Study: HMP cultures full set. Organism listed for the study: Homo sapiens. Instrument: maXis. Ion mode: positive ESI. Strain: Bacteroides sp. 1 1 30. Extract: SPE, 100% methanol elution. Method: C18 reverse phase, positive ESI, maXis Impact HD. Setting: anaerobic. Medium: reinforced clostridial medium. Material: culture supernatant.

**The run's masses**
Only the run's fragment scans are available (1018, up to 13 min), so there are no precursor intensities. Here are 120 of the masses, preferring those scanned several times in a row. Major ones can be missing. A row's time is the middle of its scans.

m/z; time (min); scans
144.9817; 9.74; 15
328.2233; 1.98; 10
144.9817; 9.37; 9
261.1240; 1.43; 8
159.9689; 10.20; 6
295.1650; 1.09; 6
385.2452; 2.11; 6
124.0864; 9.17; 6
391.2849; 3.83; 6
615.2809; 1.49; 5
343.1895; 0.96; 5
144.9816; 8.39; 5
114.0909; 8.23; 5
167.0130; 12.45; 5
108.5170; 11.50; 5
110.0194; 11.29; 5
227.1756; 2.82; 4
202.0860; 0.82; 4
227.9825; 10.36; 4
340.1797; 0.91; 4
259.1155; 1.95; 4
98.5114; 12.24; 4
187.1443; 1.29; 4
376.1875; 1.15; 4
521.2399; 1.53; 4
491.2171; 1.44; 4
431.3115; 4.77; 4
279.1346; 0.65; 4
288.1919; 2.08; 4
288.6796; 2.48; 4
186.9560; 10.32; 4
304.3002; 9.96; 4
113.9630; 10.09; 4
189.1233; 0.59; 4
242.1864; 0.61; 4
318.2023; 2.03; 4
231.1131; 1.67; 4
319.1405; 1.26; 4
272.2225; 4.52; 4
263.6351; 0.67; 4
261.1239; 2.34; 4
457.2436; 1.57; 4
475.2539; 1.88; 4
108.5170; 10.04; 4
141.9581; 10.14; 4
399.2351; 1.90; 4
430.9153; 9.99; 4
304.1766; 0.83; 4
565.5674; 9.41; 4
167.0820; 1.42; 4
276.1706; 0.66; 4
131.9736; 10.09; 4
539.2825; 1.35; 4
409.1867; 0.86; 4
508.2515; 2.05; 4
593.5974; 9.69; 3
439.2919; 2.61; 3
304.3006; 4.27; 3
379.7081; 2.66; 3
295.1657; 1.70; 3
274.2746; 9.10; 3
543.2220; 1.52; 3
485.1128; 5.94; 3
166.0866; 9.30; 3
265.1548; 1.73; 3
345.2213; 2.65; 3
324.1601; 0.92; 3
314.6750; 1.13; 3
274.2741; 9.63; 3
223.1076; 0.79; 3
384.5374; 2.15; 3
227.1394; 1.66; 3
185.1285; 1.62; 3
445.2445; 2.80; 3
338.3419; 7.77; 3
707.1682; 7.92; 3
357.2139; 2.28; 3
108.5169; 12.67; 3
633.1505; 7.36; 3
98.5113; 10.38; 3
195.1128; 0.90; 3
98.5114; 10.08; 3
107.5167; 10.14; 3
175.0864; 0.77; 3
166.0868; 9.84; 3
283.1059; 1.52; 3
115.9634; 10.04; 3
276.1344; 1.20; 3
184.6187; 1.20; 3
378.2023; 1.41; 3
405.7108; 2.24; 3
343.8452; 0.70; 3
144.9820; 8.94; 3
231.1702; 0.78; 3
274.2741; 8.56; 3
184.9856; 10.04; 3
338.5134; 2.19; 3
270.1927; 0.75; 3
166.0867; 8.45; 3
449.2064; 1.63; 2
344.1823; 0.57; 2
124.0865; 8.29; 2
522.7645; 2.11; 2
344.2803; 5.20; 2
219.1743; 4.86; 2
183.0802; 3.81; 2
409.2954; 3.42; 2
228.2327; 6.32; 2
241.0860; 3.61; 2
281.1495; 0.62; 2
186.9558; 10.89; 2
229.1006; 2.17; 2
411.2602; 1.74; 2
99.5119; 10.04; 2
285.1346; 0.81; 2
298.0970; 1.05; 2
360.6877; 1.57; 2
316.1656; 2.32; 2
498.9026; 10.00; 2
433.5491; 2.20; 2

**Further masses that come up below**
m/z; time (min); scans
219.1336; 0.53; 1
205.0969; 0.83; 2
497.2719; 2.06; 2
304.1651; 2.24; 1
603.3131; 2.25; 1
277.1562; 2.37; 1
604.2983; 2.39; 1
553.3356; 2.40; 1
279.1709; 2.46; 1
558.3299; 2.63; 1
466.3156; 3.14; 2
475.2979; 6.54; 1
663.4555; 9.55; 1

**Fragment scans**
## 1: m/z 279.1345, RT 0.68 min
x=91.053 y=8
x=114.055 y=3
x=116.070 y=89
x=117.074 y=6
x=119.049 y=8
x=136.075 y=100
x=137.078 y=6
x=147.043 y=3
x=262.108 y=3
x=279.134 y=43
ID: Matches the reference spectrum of tyrosyl-proline. Formula C14H18N2O4, ion [M+H]+, structure NC(Cc1ccc(O)cc1)C(=O)N1CCCC1C(=O)O.
Assigned peaks:
  91.053: C7H7+ benzyl/tropylium
  114.055: C5H8NO2+ (*N1CCCC1C(=O)O)
  116.070: C5H10NO2+ (*N1CCCC1C(=O)O)
  119.049: C8H7O+ (loss of C6H12N2O3)
  136.075: C8H10NO+ tyrosine immonium
  147.043: C9H7O2+ (loss of C5H12N2O2)
  262.108: C14H16NO4+ (loss of NH3)
  279.134: precursor

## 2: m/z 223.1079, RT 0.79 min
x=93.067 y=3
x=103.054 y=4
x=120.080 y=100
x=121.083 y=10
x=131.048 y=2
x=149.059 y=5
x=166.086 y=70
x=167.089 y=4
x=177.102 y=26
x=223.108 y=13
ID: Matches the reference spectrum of Glycyl-L-phenylalanine. Formula C11H14N2O3, ion [M+H]+, structure NCC(=O)NC(Cc1ccccc1)C(=O)O.
Assigned peaks:
  103.054: C8H7+ (loss of C3H8N2O3)
  120.080: C8H10N+ phenylalanine immonium
  131.048: C9H7O+ (loss of C2H8N2O2)
  149.059: C9H9O2+ (*C(Cc1ccccc1)C(=O)O)
  166.086: C9H12NO2+ (*NC(Cc1ccccc1)C(=O)O)
  177.102: C10H13N2O+ (loss of CH2O2)
  223.108: precursor

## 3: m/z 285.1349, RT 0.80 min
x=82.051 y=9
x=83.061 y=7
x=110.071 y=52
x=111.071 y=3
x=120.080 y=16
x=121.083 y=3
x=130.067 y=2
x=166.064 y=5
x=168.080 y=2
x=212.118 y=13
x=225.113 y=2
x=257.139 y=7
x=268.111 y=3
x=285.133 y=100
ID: [M+H]+ of C15H16N4O2; a weak lead is CYCLO(-HIS-PHE), O=C1NC(Cc2cnc[nH]2)C(=O)NC1Cc1ccccc1 or something close to it. Confidence 0.68.
Assigned peaks:
  83.061: C4H7N2+
  110.071: C5H8N3+ (loss of C10H9NO2)
  120.080: C8H10N+ (loss of C7H7N3O2)
  166.064: C12H8N+ (loss of C3H9N3O2)
  168.080: C12H10N+ (loss of C3H7N3O2)
  212.118: C13H14N3+ (loss of C2H3NO2)
  225.113: C13H13N4+ (loss of C2H4O2)
  257.139: C14H17N4O+ (loss of CO)
  285.133: precursor

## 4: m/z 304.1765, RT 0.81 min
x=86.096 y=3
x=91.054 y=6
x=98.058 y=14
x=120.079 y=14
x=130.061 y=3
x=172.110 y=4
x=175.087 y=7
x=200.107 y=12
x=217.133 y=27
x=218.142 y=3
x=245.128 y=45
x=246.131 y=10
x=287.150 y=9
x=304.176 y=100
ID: [M+H]+ of C15H21N5O2; probably N=C(N)NCCCC1NC(=O)C(Cc2ccccc2)NC1=O or a near isomer. Confidence 0.73.
Assigned peaks:
  86.096: C5H12N+
  91.054: C7H7+
  120.079: C8H10N+ (loss of C7H12N4O2)
  130.061: C4H8N3O2+ (loss of C11H14N2)
  175.087: C10H11N2O+ (loss of C5H11N3O)
  200.107: C13H14NO+ (loss of C2H8N4O)
  217.133: C13H17N2O+ (loss of C2H5N3O)
  245.128: C14H17N2O2+ (loss of CH5N3)
  287.150: C15H19N4O2+ (loss of NH3)
  304.176: precursor

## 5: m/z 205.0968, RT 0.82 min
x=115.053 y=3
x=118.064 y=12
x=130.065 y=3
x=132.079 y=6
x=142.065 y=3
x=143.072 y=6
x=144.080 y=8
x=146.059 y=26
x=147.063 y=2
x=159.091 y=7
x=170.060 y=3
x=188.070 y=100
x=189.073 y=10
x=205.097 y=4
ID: Tryptophan, C11H12N2O2, [M+H]+, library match (level 2). SMILES NC(Cc1c[nH]c2ccccc12)C(=O)O Ambiguous: O=C(O)CNCc1c[nH]c2ccccc12 fits too.
Assigned peaks:
  115.053: C9H7+ (loss of C2H6N2O2)
  118.064: C8H8N+ (loss of C3H5NO2)
  130.065: C9H8N+ (loss of C2H5NO2)
  132.079: C9H10N+ (loss of C2H3NO2)
  142.065: C10H8N+ (loss of CH5NO2)
  144.080: C10H10N+ (loss of CH3NO2)
  146.059: C9H8NO+ (loss of C2H5NO)
  159.091: C10H11N2+ (loss of CH2O2)
  170.060: C11H8NO+ (loss of H2O + NH3)
  188.070: C11H10NO2+ (loss of NH3)
  205.097: precursor

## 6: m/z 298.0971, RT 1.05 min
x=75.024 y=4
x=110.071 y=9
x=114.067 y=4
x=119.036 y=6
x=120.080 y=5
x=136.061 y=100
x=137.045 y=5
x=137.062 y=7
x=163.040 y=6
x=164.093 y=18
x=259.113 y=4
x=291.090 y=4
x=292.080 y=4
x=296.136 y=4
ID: Likely 5'-methylthioadenosine, CSCC1OC(n2cnc3c(N)ncnc32)C(O)C1O (C11H15N5O3S, [M+H]+). Confidence 0.77.
Chance of each structure for C11H15N5O3S [M+H]+:
  0.77 5'-methylthioadenosine, CSCC1OC(n2cnc3c(N)ncnc32)C(O)C1O
  0.23 not listed
Assigned peaks:
  110.071: C5H8N3+ (loss of C6H8N2O3S)
  119.036: C5H3N4+ (loss of C6H13NO3S)
  120.080: C8H10N+ (loss of C3H6N4O3S)
  136.061: C5H6N5+ protonated adenine
  137.045: C5H5N4O+ (loss of C6H11NO2S)
  164.093: C7H10N5+ (loss of C4H6O3S)

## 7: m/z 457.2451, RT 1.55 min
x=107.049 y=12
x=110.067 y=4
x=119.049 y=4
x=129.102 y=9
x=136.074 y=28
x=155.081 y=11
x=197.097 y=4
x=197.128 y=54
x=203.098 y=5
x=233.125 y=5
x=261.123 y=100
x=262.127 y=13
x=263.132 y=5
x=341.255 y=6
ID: [M+H]+ of C24H32N4O5; a weak lead is Mabetailiamide, CC(C)C1NC(=O)C2CCCN2C(=O)C(Cc2ccc(O)cc2)NC(=O)C2CCCN2C1=O or something close to it. Confidence 0.56. Likely class: Carboxylic acids and derivatives.
Assigned peaks:
  107.049: C7H7O+
  129.102: C6H13N2O+
  136.074: C8H10NO+
  155.081: C7H11N2O2+
  197.128: C10H17N2O2+
  261.123: C14H17N2O3+ (loss of C10H16N2O2)
  341.255: C22H33N2O+ (loss of C2N2O4)

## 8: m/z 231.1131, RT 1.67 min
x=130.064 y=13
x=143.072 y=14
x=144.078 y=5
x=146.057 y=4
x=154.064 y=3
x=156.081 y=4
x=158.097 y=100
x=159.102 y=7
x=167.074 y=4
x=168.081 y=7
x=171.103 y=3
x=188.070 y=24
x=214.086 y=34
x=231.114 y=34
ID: Tetrahydroharman-3-carboxylic acid, C13H14N2O2, [M+H]+, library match (level 2). SMILES CC1NC(C(=O)O)Cc2c1[nH]c1ccccc21.
Assigned peaks:
  130.064: C9H8N+ indolylmethyl (quinolinium)
  143.072: C10H9N+•
  154.064: C11H8N+ (loss of C2H7NO2)
  158.097: C11H12N+ (loss of C2H3NO2)
  168.081: C12H10N+ (loss of CH5NO2)
  188.070: C11H10NO2+ (loss of C2H5N)
  214.086: C13H12NO2+ (loss of NH3)
  231.114: precursor

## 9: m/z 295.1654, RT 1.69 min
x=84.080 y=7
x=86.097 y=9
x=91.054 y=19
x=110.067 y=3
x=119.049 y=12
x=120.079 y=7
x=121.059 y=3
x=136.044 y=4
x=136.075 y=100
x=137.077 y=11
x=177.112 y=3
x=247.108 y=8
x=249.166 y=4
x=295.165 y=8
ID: Tentative: H-Tyr-Leu-OH (C15H22N2O4, [M+H]+), CC(C)CC(NC(=O)C(N)Cc1ccc(O)cc1)C(=O)O, or a close isomer. Alternative with the same formula: H-Tyr-Ile-OH (CCC(C)C(NC(=O)C(N)Cc1ccc(O)cc1)C(=O)O).
Assigned peaks:
  84.080: C5H10N+
  86.097: C5H12N+
  91.054: C7H7+
  119.049: C8H7O+ (loss of C7H16N2O3)
  136.075: C8H10NO+ (loss of C7H13NO3)
  295.165: precursor

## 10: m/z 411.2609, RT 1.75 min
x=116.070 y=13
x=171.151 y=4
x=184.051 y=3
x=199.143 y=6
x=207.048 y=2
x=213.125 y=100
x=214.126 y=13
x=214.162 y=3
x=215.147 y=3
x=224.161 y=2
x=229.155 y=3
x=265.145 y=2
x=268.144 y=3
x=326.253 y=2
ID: [M+H]+ of C20H34N4O5; probably CC(C)C(N)C(=O)NC(C(=O)N1CCCC1C(=O)N1CCCC1C(=O)O)C(C)C or a near isomer. Confidence 0.75.
Assigned peaks:
  116.070: C5H10NO2+
  199.143: C10H19N2O2+
  213.125: C13H15N3+•

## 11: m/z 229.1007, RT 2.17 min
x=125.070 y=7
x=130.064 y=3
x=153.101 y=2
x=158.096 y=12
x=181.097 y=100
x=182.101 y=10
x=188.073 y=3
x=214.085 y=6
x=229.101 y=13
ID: [M+H]+ of C10H16N2O2S; a weak lead is cyclo(methionylpropyl), CSCCC1NC(=O)C2CCCN2C1=O or something close to it. Confidence 0.64. Likely class: Carboxylic acids and derivatives.
Assigned peaks:
  125.070: C6H9N2O+ (loss of C4H8OS)
  181.097: C9H13N2O2+ (loss of CH4S)
  229.101: precursor

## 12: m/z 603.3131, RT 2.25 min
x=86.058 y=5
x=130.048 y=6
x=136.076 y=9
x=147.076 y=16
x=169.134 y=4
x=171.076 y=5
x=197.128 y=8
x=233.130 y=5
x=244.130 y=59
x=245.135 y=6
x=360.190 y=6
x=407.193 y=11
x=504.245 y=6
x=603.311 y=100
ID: [M+H]+ of C29H42N6O8; probably CC(C)C(N)C(=O)N1CCCC1C(=O)NC(Cc1ccc(O)cc1)C(=O)N1CCCC1C(=O)NC(CCC(N)=O)C(=O)O or a near isomer. Confidence 0.75.
Assigned peaks:
  136.076: C8H10NO+
  147.076: C5H11N2O3+
  169.134: C9H17N2O+
  171.076: C7H11N2O3+
  197.128: C10H17N2O2+
  233.130: C18H17+
  360.190: C19H26N3O4+
  504.245: C24H34N5O7+ (loss of C5H9NO)
  603.311: precursor

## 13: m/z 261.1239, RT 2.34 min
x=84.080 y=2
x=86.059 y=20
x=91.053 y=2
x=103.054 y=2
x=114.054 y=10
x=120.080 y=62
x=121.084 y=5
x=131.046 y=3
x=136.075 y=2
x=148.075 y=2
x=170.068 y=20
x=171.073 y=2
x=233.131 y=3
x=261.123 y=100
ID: Formula C14H16N2O3, ion [M+H]+. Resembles cyclo(Phe-4-Hyp) (c1cccc(CC2NC(=O)C3CC(O)CN3C2=O)c1) but not peak for peak; possibly an isomer.
Assigned peaks:
  103.054: C8H7+ (loss of C6H10N2O3)
  114.054: C5H8NO2+ (loss of C9H9NO)
  120.080: C8H10N+ (loss of C6H7NO3)
  170.068: C7H10N2O3+•
  261.123: precursor

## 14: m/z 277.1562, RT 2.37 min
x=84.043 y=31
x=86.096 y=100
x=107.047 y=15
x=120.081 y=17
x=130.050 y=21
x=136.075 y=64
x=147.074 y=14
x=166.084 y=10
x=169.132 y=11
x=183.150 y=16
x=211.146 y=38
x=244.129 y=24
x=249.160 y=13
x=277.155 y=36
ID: [M+H]+ of C15H20N2O3; a weak lead is Cyclo(Tyr-Leu), CC(C)CC1NC(=O)C(Cc2ccc(O)cc2)NC1=O or something close to it. Confidence 0.67.
Chance of each structure for C15H20N2O3 [M+H]+:
  0.43 Cyclo(Tyr-Leu), CC(C)CC1NC(=O)C(Cc2ccc(O)cc2)NC1=O
  0.11 CCC(C)C1NC(=O)C(Cc2ccc(O)cc2)NC1=O
  0.46 not listed
Assigned peaks:
  86.096: C5H12N+ (loss of C10H9NO3)
  120.081: C8H10N+ (loss of C7H11NO3)
  130.050: C5H8NO3+ (loss of C10H13N)
  136.075: C8H10NO+ (loss of C7H11NO2)
  169.132: C9H17N2O+ (loss of C6H4O2)
  249.160: C14H21N2O2+ (loss of CO)
  277.155: precursor

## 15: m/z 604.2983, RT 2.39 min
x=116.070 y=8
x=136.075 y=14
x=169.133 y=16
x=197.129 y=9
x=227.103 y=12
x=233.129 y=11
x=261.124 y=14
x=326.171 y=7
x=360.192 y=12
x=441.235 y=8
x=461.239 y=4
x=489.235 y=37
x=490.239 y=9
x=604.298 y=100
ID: [M+H]+ of C29H41N5O9; probably beta-casochemotide-1, CC(C)C(NC(=O)C1CCCN1C(=O)C(N)Cc1ccc(O)cc1)C(=O)NC(CCC(=O)O)C(=O)N1CCCC1C(=O)O or a near isomer. Confidence 0.77.
Assigned peaks:
  116.070: C5H10NO2+
  136.075: C8H10NO+
  169.133: C9H17N2O+
  197.129: C10H17N2O2+
  227.103: C10H15N2O4+
  233.129: C13H17N2O2+
  261.124: C14H17N2O3+
  604.298: precursor

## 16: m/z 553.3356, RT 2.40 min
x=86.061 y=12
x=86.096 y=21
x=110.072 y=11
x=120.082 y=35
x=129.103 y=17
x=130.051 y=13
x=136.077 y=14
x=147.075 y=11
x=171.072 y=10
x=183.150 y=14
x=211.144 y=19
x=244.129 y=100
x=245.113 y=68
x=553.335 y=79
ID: [M+H]+ of C26H44N6O7; a weak lead is CC(C)CC(N)C(=O)N1CCCC1C(=O)NC(C(=O)N1CCCC1C(=O)NC(CCC(N)=O)C(=O)O)C(C)C or something close to it. Confidence 0.52.
Assigned peaks:
  86.061: C4H8NO+
  86.096: C5H12N+
  110.072: C5H8N3+
  129.103: C6H13N2O+
  130.051: C8H6N2+•
  147.075: C5H11N2O3+
  183.150: C10H19N2O+
  211.144: C11H19N2O2+
  244.129: C10H18N3O4+
  553.335: precursor

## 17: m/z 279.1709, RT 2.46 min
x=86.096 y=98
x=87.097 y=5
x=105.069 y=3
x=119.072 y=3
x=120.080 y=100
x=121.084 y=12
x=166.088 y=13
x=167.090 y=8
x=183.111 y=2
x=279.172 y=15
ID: [M+H]+ of C15H22N2O3; a weak lead is H-Leu-Phe-OH, CC(C)CC(N)C(=O)NC(Cc1ccccc1)C(=O)O or something close to it. Confidence 0.51.
Assigned peaks:
  86.096: C5H12N+ (loss of C10H11NO3)
  120.080: C8H10N+ (loss of C7H13NO3)
  279.172: precursor

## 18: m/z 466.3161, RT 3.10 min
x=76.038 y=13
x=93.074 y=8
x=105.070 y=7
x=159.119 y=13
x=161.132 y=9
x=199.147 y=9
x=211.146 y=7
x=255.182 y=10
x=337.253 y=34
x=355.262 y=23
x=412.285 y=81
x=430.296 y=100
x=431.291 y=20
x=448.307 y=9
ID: C26H43NO6, [M+H]+: glycohyocholic acid or an isomer (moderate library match). CC(CCC(=O)NCC(=O)O)C1CCC2C3C(O)C(O)C4CC(O)CCC4(C)C3CCC12C Could also be glycocholic acid (CC(CCC(=O)NCC(=O)O)C1CCC2C3C(O)CC4CC(O)CCC4(C)C3CC(O)C12C).
Assigned peaks:
  337.253: C24H33O+
  355.262: C24H35O2+
  412.285: C26H38NO3+ (loss of 3 H2O)
  430.296: C26H40NO4+ (loss of 2 H2O)
  448.307: C26H42NO5+ (loss of H2O)

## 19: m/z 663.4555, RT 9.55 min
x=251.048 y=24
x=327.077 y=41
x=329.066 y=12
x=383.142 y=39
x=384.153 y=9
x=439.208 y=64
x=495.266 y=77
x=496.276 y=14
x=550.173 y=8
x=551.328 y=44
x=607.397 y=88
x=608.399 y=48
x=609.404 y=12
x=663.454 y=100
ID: Tentatively Tris(2,4-di-tert-butylphenyl)phosphate, CC(C)(C)c1ccc(OP(=O)(Oc2ccc(C(C)(C)C)cc2C(C)(C)C)Oc2ccc(C(C)(C)C)cc2C(C)(C)C)c(C(C)(C)C)c1 (C42H63O4P, [M+H]+). Confidence 0.59.
Chance of each structure for C42H63O4P [M+H]+:
  0.59 Tris(2,4-di-tert-butylphenyl)phosphate, CC(C)(C)c1ccc(OP(=O)(Oc2ccc(C(C)(C)C)cc2C(C)(C)C)Oc2ccc(C(C)(C)C)cc2C(C)(C)C)c(C(C)(C)C)c1
  0.41 not listed
Assigned peaks:
  327.077: C18H16O4P+
  383.142: C22H24O4P+
  495.266: C30H40O4P+ (loss of C12H24)
  496.276: C30H41O4P+•
  551.328: C34H48O4P+ (loss of C8H16)
  608.399: C38H57O4P+•
  663.454: precursor

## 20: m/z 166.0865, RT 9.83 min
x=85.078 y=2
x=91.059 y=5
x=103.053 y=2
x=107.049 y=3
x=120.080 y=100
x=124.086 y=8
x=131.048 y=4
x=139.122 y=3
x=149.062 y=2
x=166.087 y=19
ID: Level 2: Phenylalanine | C9H11NO2 | [M+H]+ | NC(Cc1ccccc1)C(=O)O.
Assigned peaks:
  103.053: C8H7+ (loss of CH5NO2)
  107.049: C7H7O+ (loss of C2H5NO)
  120.080: C8H10N+ (loss of CH2O2)
  131.048: C9H7O+ (loss of H2O + NH3)
  166.087: precursor

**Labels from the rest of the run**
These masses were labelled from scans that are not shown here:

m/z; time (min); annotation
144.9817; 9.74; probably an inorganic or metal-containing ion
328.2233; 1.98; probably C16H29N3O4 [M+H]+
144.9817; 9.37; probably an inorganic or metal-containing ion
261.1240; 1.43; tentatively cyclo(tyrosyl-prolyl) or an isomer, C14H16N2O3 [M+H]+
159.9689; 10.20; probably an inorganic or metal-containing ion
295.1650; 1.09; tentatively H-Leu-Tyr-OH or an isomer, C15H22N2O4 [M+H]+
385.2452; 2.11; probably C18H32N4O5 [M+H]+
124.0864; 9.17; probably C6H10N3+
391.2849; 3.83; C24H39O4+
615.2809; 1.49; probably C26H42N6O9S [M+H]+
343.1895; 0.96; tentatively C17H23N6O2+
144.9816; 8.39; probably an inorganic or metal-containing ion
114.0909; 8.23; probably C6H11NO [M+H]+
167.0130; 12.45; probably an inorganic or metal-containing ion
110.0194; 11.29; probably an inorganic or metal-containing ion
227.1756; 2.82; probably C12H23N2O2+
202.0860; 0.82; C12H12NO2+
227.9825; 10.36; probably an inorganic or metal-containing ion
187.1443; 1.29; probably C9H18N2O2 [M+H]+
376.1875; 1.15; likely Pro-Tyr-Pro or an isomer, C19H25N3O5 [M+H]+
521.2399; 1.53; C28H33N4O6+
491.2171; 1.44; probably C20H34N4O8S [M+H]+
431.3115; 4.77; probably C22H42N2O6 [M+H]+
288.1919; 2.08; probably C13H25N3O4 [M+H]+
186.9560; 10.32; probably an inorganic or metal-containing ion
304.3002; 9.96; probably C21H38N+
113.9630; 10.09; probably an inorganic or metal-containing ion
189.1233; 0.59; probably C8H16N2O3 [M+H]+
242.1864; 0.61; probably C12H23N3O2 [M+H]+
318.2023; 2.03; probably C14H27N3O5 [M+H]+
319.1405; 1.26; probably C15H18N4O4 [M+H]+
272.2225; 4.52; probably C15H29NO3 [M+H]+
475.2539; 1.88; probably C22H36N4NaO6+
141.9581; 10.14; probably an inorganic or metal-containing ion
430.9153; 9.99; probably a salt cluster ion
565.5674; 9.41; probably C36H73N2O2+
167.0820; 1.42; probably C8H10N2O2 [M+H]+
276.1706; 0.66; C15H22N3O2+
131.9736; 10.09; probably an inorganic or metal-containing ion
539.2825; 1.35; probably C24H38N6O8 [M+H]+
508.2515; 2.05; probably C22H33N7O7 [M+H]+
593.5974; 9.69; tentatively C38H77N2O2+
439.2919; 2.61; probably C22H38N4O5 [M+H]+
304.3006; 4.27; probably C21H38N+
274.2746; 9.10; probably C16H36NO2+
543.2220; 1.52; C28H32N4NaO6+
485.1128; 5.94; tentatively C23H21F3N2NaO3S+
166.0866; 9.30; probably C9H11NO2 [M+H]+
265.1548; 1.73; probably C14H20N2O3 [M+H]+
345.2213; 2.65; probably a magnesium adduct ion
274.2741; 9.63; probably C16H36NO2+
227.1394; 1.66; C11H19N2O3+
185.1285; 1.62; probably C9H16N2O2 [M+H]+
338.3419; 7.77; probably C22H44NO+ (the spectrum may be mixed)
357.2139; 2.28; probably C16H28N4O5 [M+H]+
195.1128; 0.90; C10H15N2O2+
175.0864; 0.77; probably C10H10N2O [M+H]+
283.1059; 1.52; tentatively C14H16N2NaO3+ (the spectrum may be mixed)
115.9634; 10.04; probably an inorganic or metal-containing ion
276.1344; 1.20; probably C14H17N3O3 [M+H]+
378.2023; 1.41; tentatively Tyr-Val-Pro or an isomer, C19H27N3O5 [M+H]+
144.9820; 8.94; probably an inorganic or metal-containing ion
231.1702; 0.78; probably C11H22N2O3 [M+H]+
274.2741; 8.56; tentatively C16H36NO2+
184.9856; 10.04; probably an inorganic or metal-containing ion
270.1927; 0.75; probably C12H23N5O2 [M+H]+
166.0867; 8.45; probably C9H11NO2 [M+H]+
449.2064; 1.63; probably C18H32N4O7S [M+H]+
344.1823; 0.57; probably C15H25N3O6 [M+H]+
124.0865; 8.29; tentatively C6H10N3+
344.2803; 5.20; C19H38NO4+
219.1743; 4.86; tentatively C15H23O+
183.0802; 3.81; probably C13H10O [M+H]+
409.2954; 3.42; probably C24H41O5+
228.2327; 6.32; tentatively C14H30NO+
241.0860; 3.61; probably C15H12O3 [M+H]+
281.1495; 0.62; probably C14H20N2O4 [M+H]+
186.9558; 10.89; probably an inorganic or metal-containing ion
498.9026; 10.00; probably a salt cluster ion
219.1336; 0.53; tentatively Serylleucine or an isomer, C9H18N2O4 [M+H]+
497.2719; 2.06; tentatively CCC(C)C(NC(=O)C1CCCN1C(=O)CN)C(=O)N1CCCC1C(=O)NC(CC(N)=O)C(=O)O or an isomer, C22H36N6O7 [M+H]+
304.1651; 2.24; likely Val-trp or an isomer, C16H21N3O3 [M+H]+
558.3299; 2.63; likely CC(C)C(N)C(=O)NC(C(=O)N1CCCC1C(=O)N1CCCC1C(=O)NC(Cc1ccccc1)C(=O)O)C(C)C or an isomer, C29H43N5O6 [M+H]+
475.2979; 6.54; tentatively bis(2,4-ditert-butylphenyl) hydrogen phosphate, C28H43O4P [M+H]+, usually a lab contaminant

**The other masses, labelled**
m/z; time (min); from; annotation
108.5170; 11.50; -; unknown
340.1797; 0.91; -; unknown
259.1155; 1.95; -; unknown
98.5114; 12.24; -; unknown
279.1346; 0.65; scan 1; putatively tyrosyl-proline, C14H18N2O4 [M+H]+
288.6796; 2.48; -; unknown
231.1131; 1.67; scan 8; putatively Tetrahydroharman-3-carboxylic acid, C13H14N2O2 [M+H]+
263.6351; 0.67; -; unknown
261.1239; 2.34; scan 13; tentatively cyclo(Phe-4-Hyp) or an isomer, C14H16N2O3 [M+H]+
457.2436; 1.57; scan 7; tentatively Mabetailiamide or an isomer, C24H32N4O5 [M+H]+
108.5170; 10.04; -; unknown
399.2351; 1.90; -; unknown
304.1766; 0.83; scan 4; likely N=C(N)NCCCC1NC(=O)C(Cc2ccccc2)NC1=O or an isomer, C15H21N5O2 [M+H]+
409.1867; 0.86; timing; probably [2M+H]+ of the molecule that gives 205.0969 (putatively Tryptophan or an isomer)
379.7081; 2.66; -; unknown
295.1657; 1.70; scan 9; tentatively H-Tyr-Leu-OH or an isomer, C15H22N2O4 [M+H]+
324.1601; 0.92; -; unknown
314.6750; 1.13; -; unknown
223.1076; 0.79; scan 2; putatively Glycyl-L-phenylalanine, C11H14N2O3 [M+H]+
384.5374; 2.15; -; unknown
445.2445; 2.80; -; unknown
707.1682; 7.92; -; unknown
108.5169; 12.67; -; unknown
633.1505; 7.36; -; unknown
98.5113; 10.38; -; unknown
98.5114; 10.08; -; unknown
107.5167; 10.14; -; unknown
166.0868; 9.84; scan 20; putatively Phenylalanine, C9H11NO2 [M+H]+
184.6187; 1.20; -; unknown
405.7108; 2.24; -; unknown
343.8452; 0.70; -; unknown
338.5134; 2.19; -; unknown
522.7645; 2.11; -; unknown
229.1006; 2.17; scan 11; tentatively cyclo(methionylpropyl) or an isomer, C10H16N2O2S [M+H]+
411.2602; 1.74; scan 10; likely CC(C)C(N)C(=O)NC(C(=O)N1CCCC1C(=O)N1CCCC1C(=O)O)C(C)C or an isomer, C20H34N4O5 [M+H]+
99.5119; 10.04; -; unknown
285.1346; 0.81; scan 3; tentatively CYCLO(-HIS-PHE) or an isomer, C15H16N4O2 [M+H]+
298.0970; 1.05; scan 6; likely 5'-methylthioadenosine, C11H15N5O3S [M+H]+
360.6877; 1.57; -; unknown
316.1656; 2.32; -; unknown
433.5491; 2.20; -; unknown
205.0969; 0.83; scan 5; putatively Tryptophan or an isomer, C11H12N2O2 [M+H]+
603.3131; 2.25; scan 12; likely CC(C)C(N)C(=O)N1CCCC1C(=O)NC(Cc1ccc(O)cc1)C(=O)N1CCCC1C(=O)NC(CCC(N)=O)C(=O)O or an isomer, C29H42N6O8 [M+H]+
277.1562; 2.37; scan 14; tentatively Cyclo(Tyr-Leu) or an isomer, C15H20N2O3 [M+H]+
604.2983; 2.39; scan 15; likely beta-casochemotide-1 or an isomer, C29H41N5O9 [M+H]+
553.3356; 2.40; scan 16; tentatively CC(C)CC(N)C(=O)N1CCCC1C(=O)NC(C(=O)N1CCCC1C(=O)NC(CCC(N)=O)C(=O)O)C(C)C or an isomer, C26H44N6O7 [M+H]+
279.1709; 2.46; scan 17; tentatively H-Leu-Phe-OH or an isomer, C15H22N2O3 [M+H]+
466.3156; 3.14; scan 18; tentatively glycohyocholic acid or an isomer, C26H43NO6 [M+H]+
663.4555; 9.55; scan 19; tentatively Tris(2,4-di-tert-butylphenyl)phosphate, C42H63O4P [M+H]+, usually a lab contaminant

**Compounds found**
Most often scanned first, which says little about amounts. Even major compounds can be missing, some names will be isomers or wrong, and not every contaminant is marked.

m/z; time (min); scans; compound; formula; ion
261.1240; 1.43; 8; tentatively cyclo(tyrosyl-prolyl) or an isomer; C14H16N2O3; [M+H]+
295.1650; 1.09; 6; tentatively H-Leu-Tyr-OH or an isomer; C15H22N2O4; [M+H]+
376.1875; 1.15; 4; likely Pro-Tyr-Pro or an isomer; C19H25N3O5; [M+H]+
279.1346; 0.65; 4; putatively tyrosyl-proline; C14H18N2O4; [M+H]+
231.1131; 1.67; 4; putatively Tetrahydroharman-3-carboxylic acid; C13H14N2O2; [M+H]+
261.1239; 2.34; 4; tentatively cyclo(Phe-4-Hyp) or an isomer; C14H16N2O3; [M+H]+
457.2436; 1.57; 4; tentatively Mabetailiamide or an isomer; C24H32N4O5; [M+H]+
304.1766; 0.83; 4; likely N=C(N)NCCCC1NC(=O)C(Cc2ccccc2)NC1=O or an isomer; C15H21N5O2; [M+H]+
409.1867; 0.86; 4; putatively Tryptophan or an isomer; C11H12N2O2; probably [2M+H]+
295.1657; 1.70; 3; tentatively H-Tyr-Leu-OH or an isomer; C15H22N2O4; [M+H]+
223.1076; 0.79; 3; putatively Glycyl-L-phenylalanine; C11H14N2O3; [M+H]+
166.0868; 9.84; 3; putatively Phenylalanine; C9H11NO2; [M+H]+
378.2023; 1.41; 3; tentatively Tyr-Val-Pro or an isomer; C19H27N3O5; [M+H]+
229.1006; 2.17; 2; tentatively cyclo(methionylpropyl) or an isomer; C10H16N2O2S; [M+H]+
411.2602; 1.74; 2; likely CC(C)C(N)C(=O)NC(C(=O)N1CCCC1C(=O)N1CCCC1C(=O)O)C(C)C or an isomer; C20H34N4O5; [M+H]+
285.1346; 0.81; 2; tentatively CYCLO(-HIS-PHE) or an isomer; C15H16N4O2; [M+H]+
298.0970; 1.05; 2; likely 5'-methylthioadenosine; C11H15N5O3S; [M+H]+
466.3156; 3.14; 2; tentatively glycohyocholic acid or an isomer; C26H43NO6; [M+H]+
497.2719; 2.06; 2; tentatively CCC(C)C(NC(=O)C1CCCN1C(=O)CN)C(=O)N1CCCC1C(=O)NC(CC(N)=O)C(=O)O or an isomer; C22H36N6O7; [M+H]+
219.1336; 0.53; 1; tentatively Serylleucine or an isomer; C9H18N2O4; [M+H]+
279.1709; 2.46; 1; tentatively H-Leu-Phe-OH or an isomer; C15H22N2O3; [M+H]+
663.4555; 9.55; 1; tentatively Tris(2,4-di-tert-butylphenyl)phosphate, usually a lab contaminant; C42H63O4P; [M+H]+
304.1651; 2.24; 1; likely Val-trp or an isomer; C16H21N3O3; [M+H]+
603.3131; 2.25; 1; likely CC(C)C(N)C(=O)N1CCCC1C(=O)NC(Cc1ccc(O)cc1)C(=O)N1CCCC1C(=O)NC(CCC(N)=O)C(=O)O or an isomer; C29H42N6O8; [M+H]+
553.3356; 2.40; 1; tentatively CC(C)CC(N)C(=O)N1CCCC1C(=O)NC(C(=O)N1CCCC1C(=O)NC(CCC(N)=O)C(=O)O)C(C)C or an isomer; C26H44N6O7; [M+H]+
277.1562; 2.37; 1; tentatively Cyclo(Tyr-Leu) or an isomer; C15H20N2O3; [M+H]+
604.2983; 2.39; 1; likely beta-casochemotide-1 or an isomer; C29H41N5O9; [M+H]+
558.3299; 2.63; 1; likely CC(C)C(N)C(=O)NC(C(=O)N1CCCC1C(=O)N1CCCC1C(=O)NC(Cc1ccccc1)C(=O)O)C(C)C or an isomer; C29H43N5O6; [M+H]+
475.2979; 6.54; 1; tentatively bis(2,4-ditert-butylphenyl) hydrogen phosphate, usually a lab contaminant; C28H43O4P; [M+H]+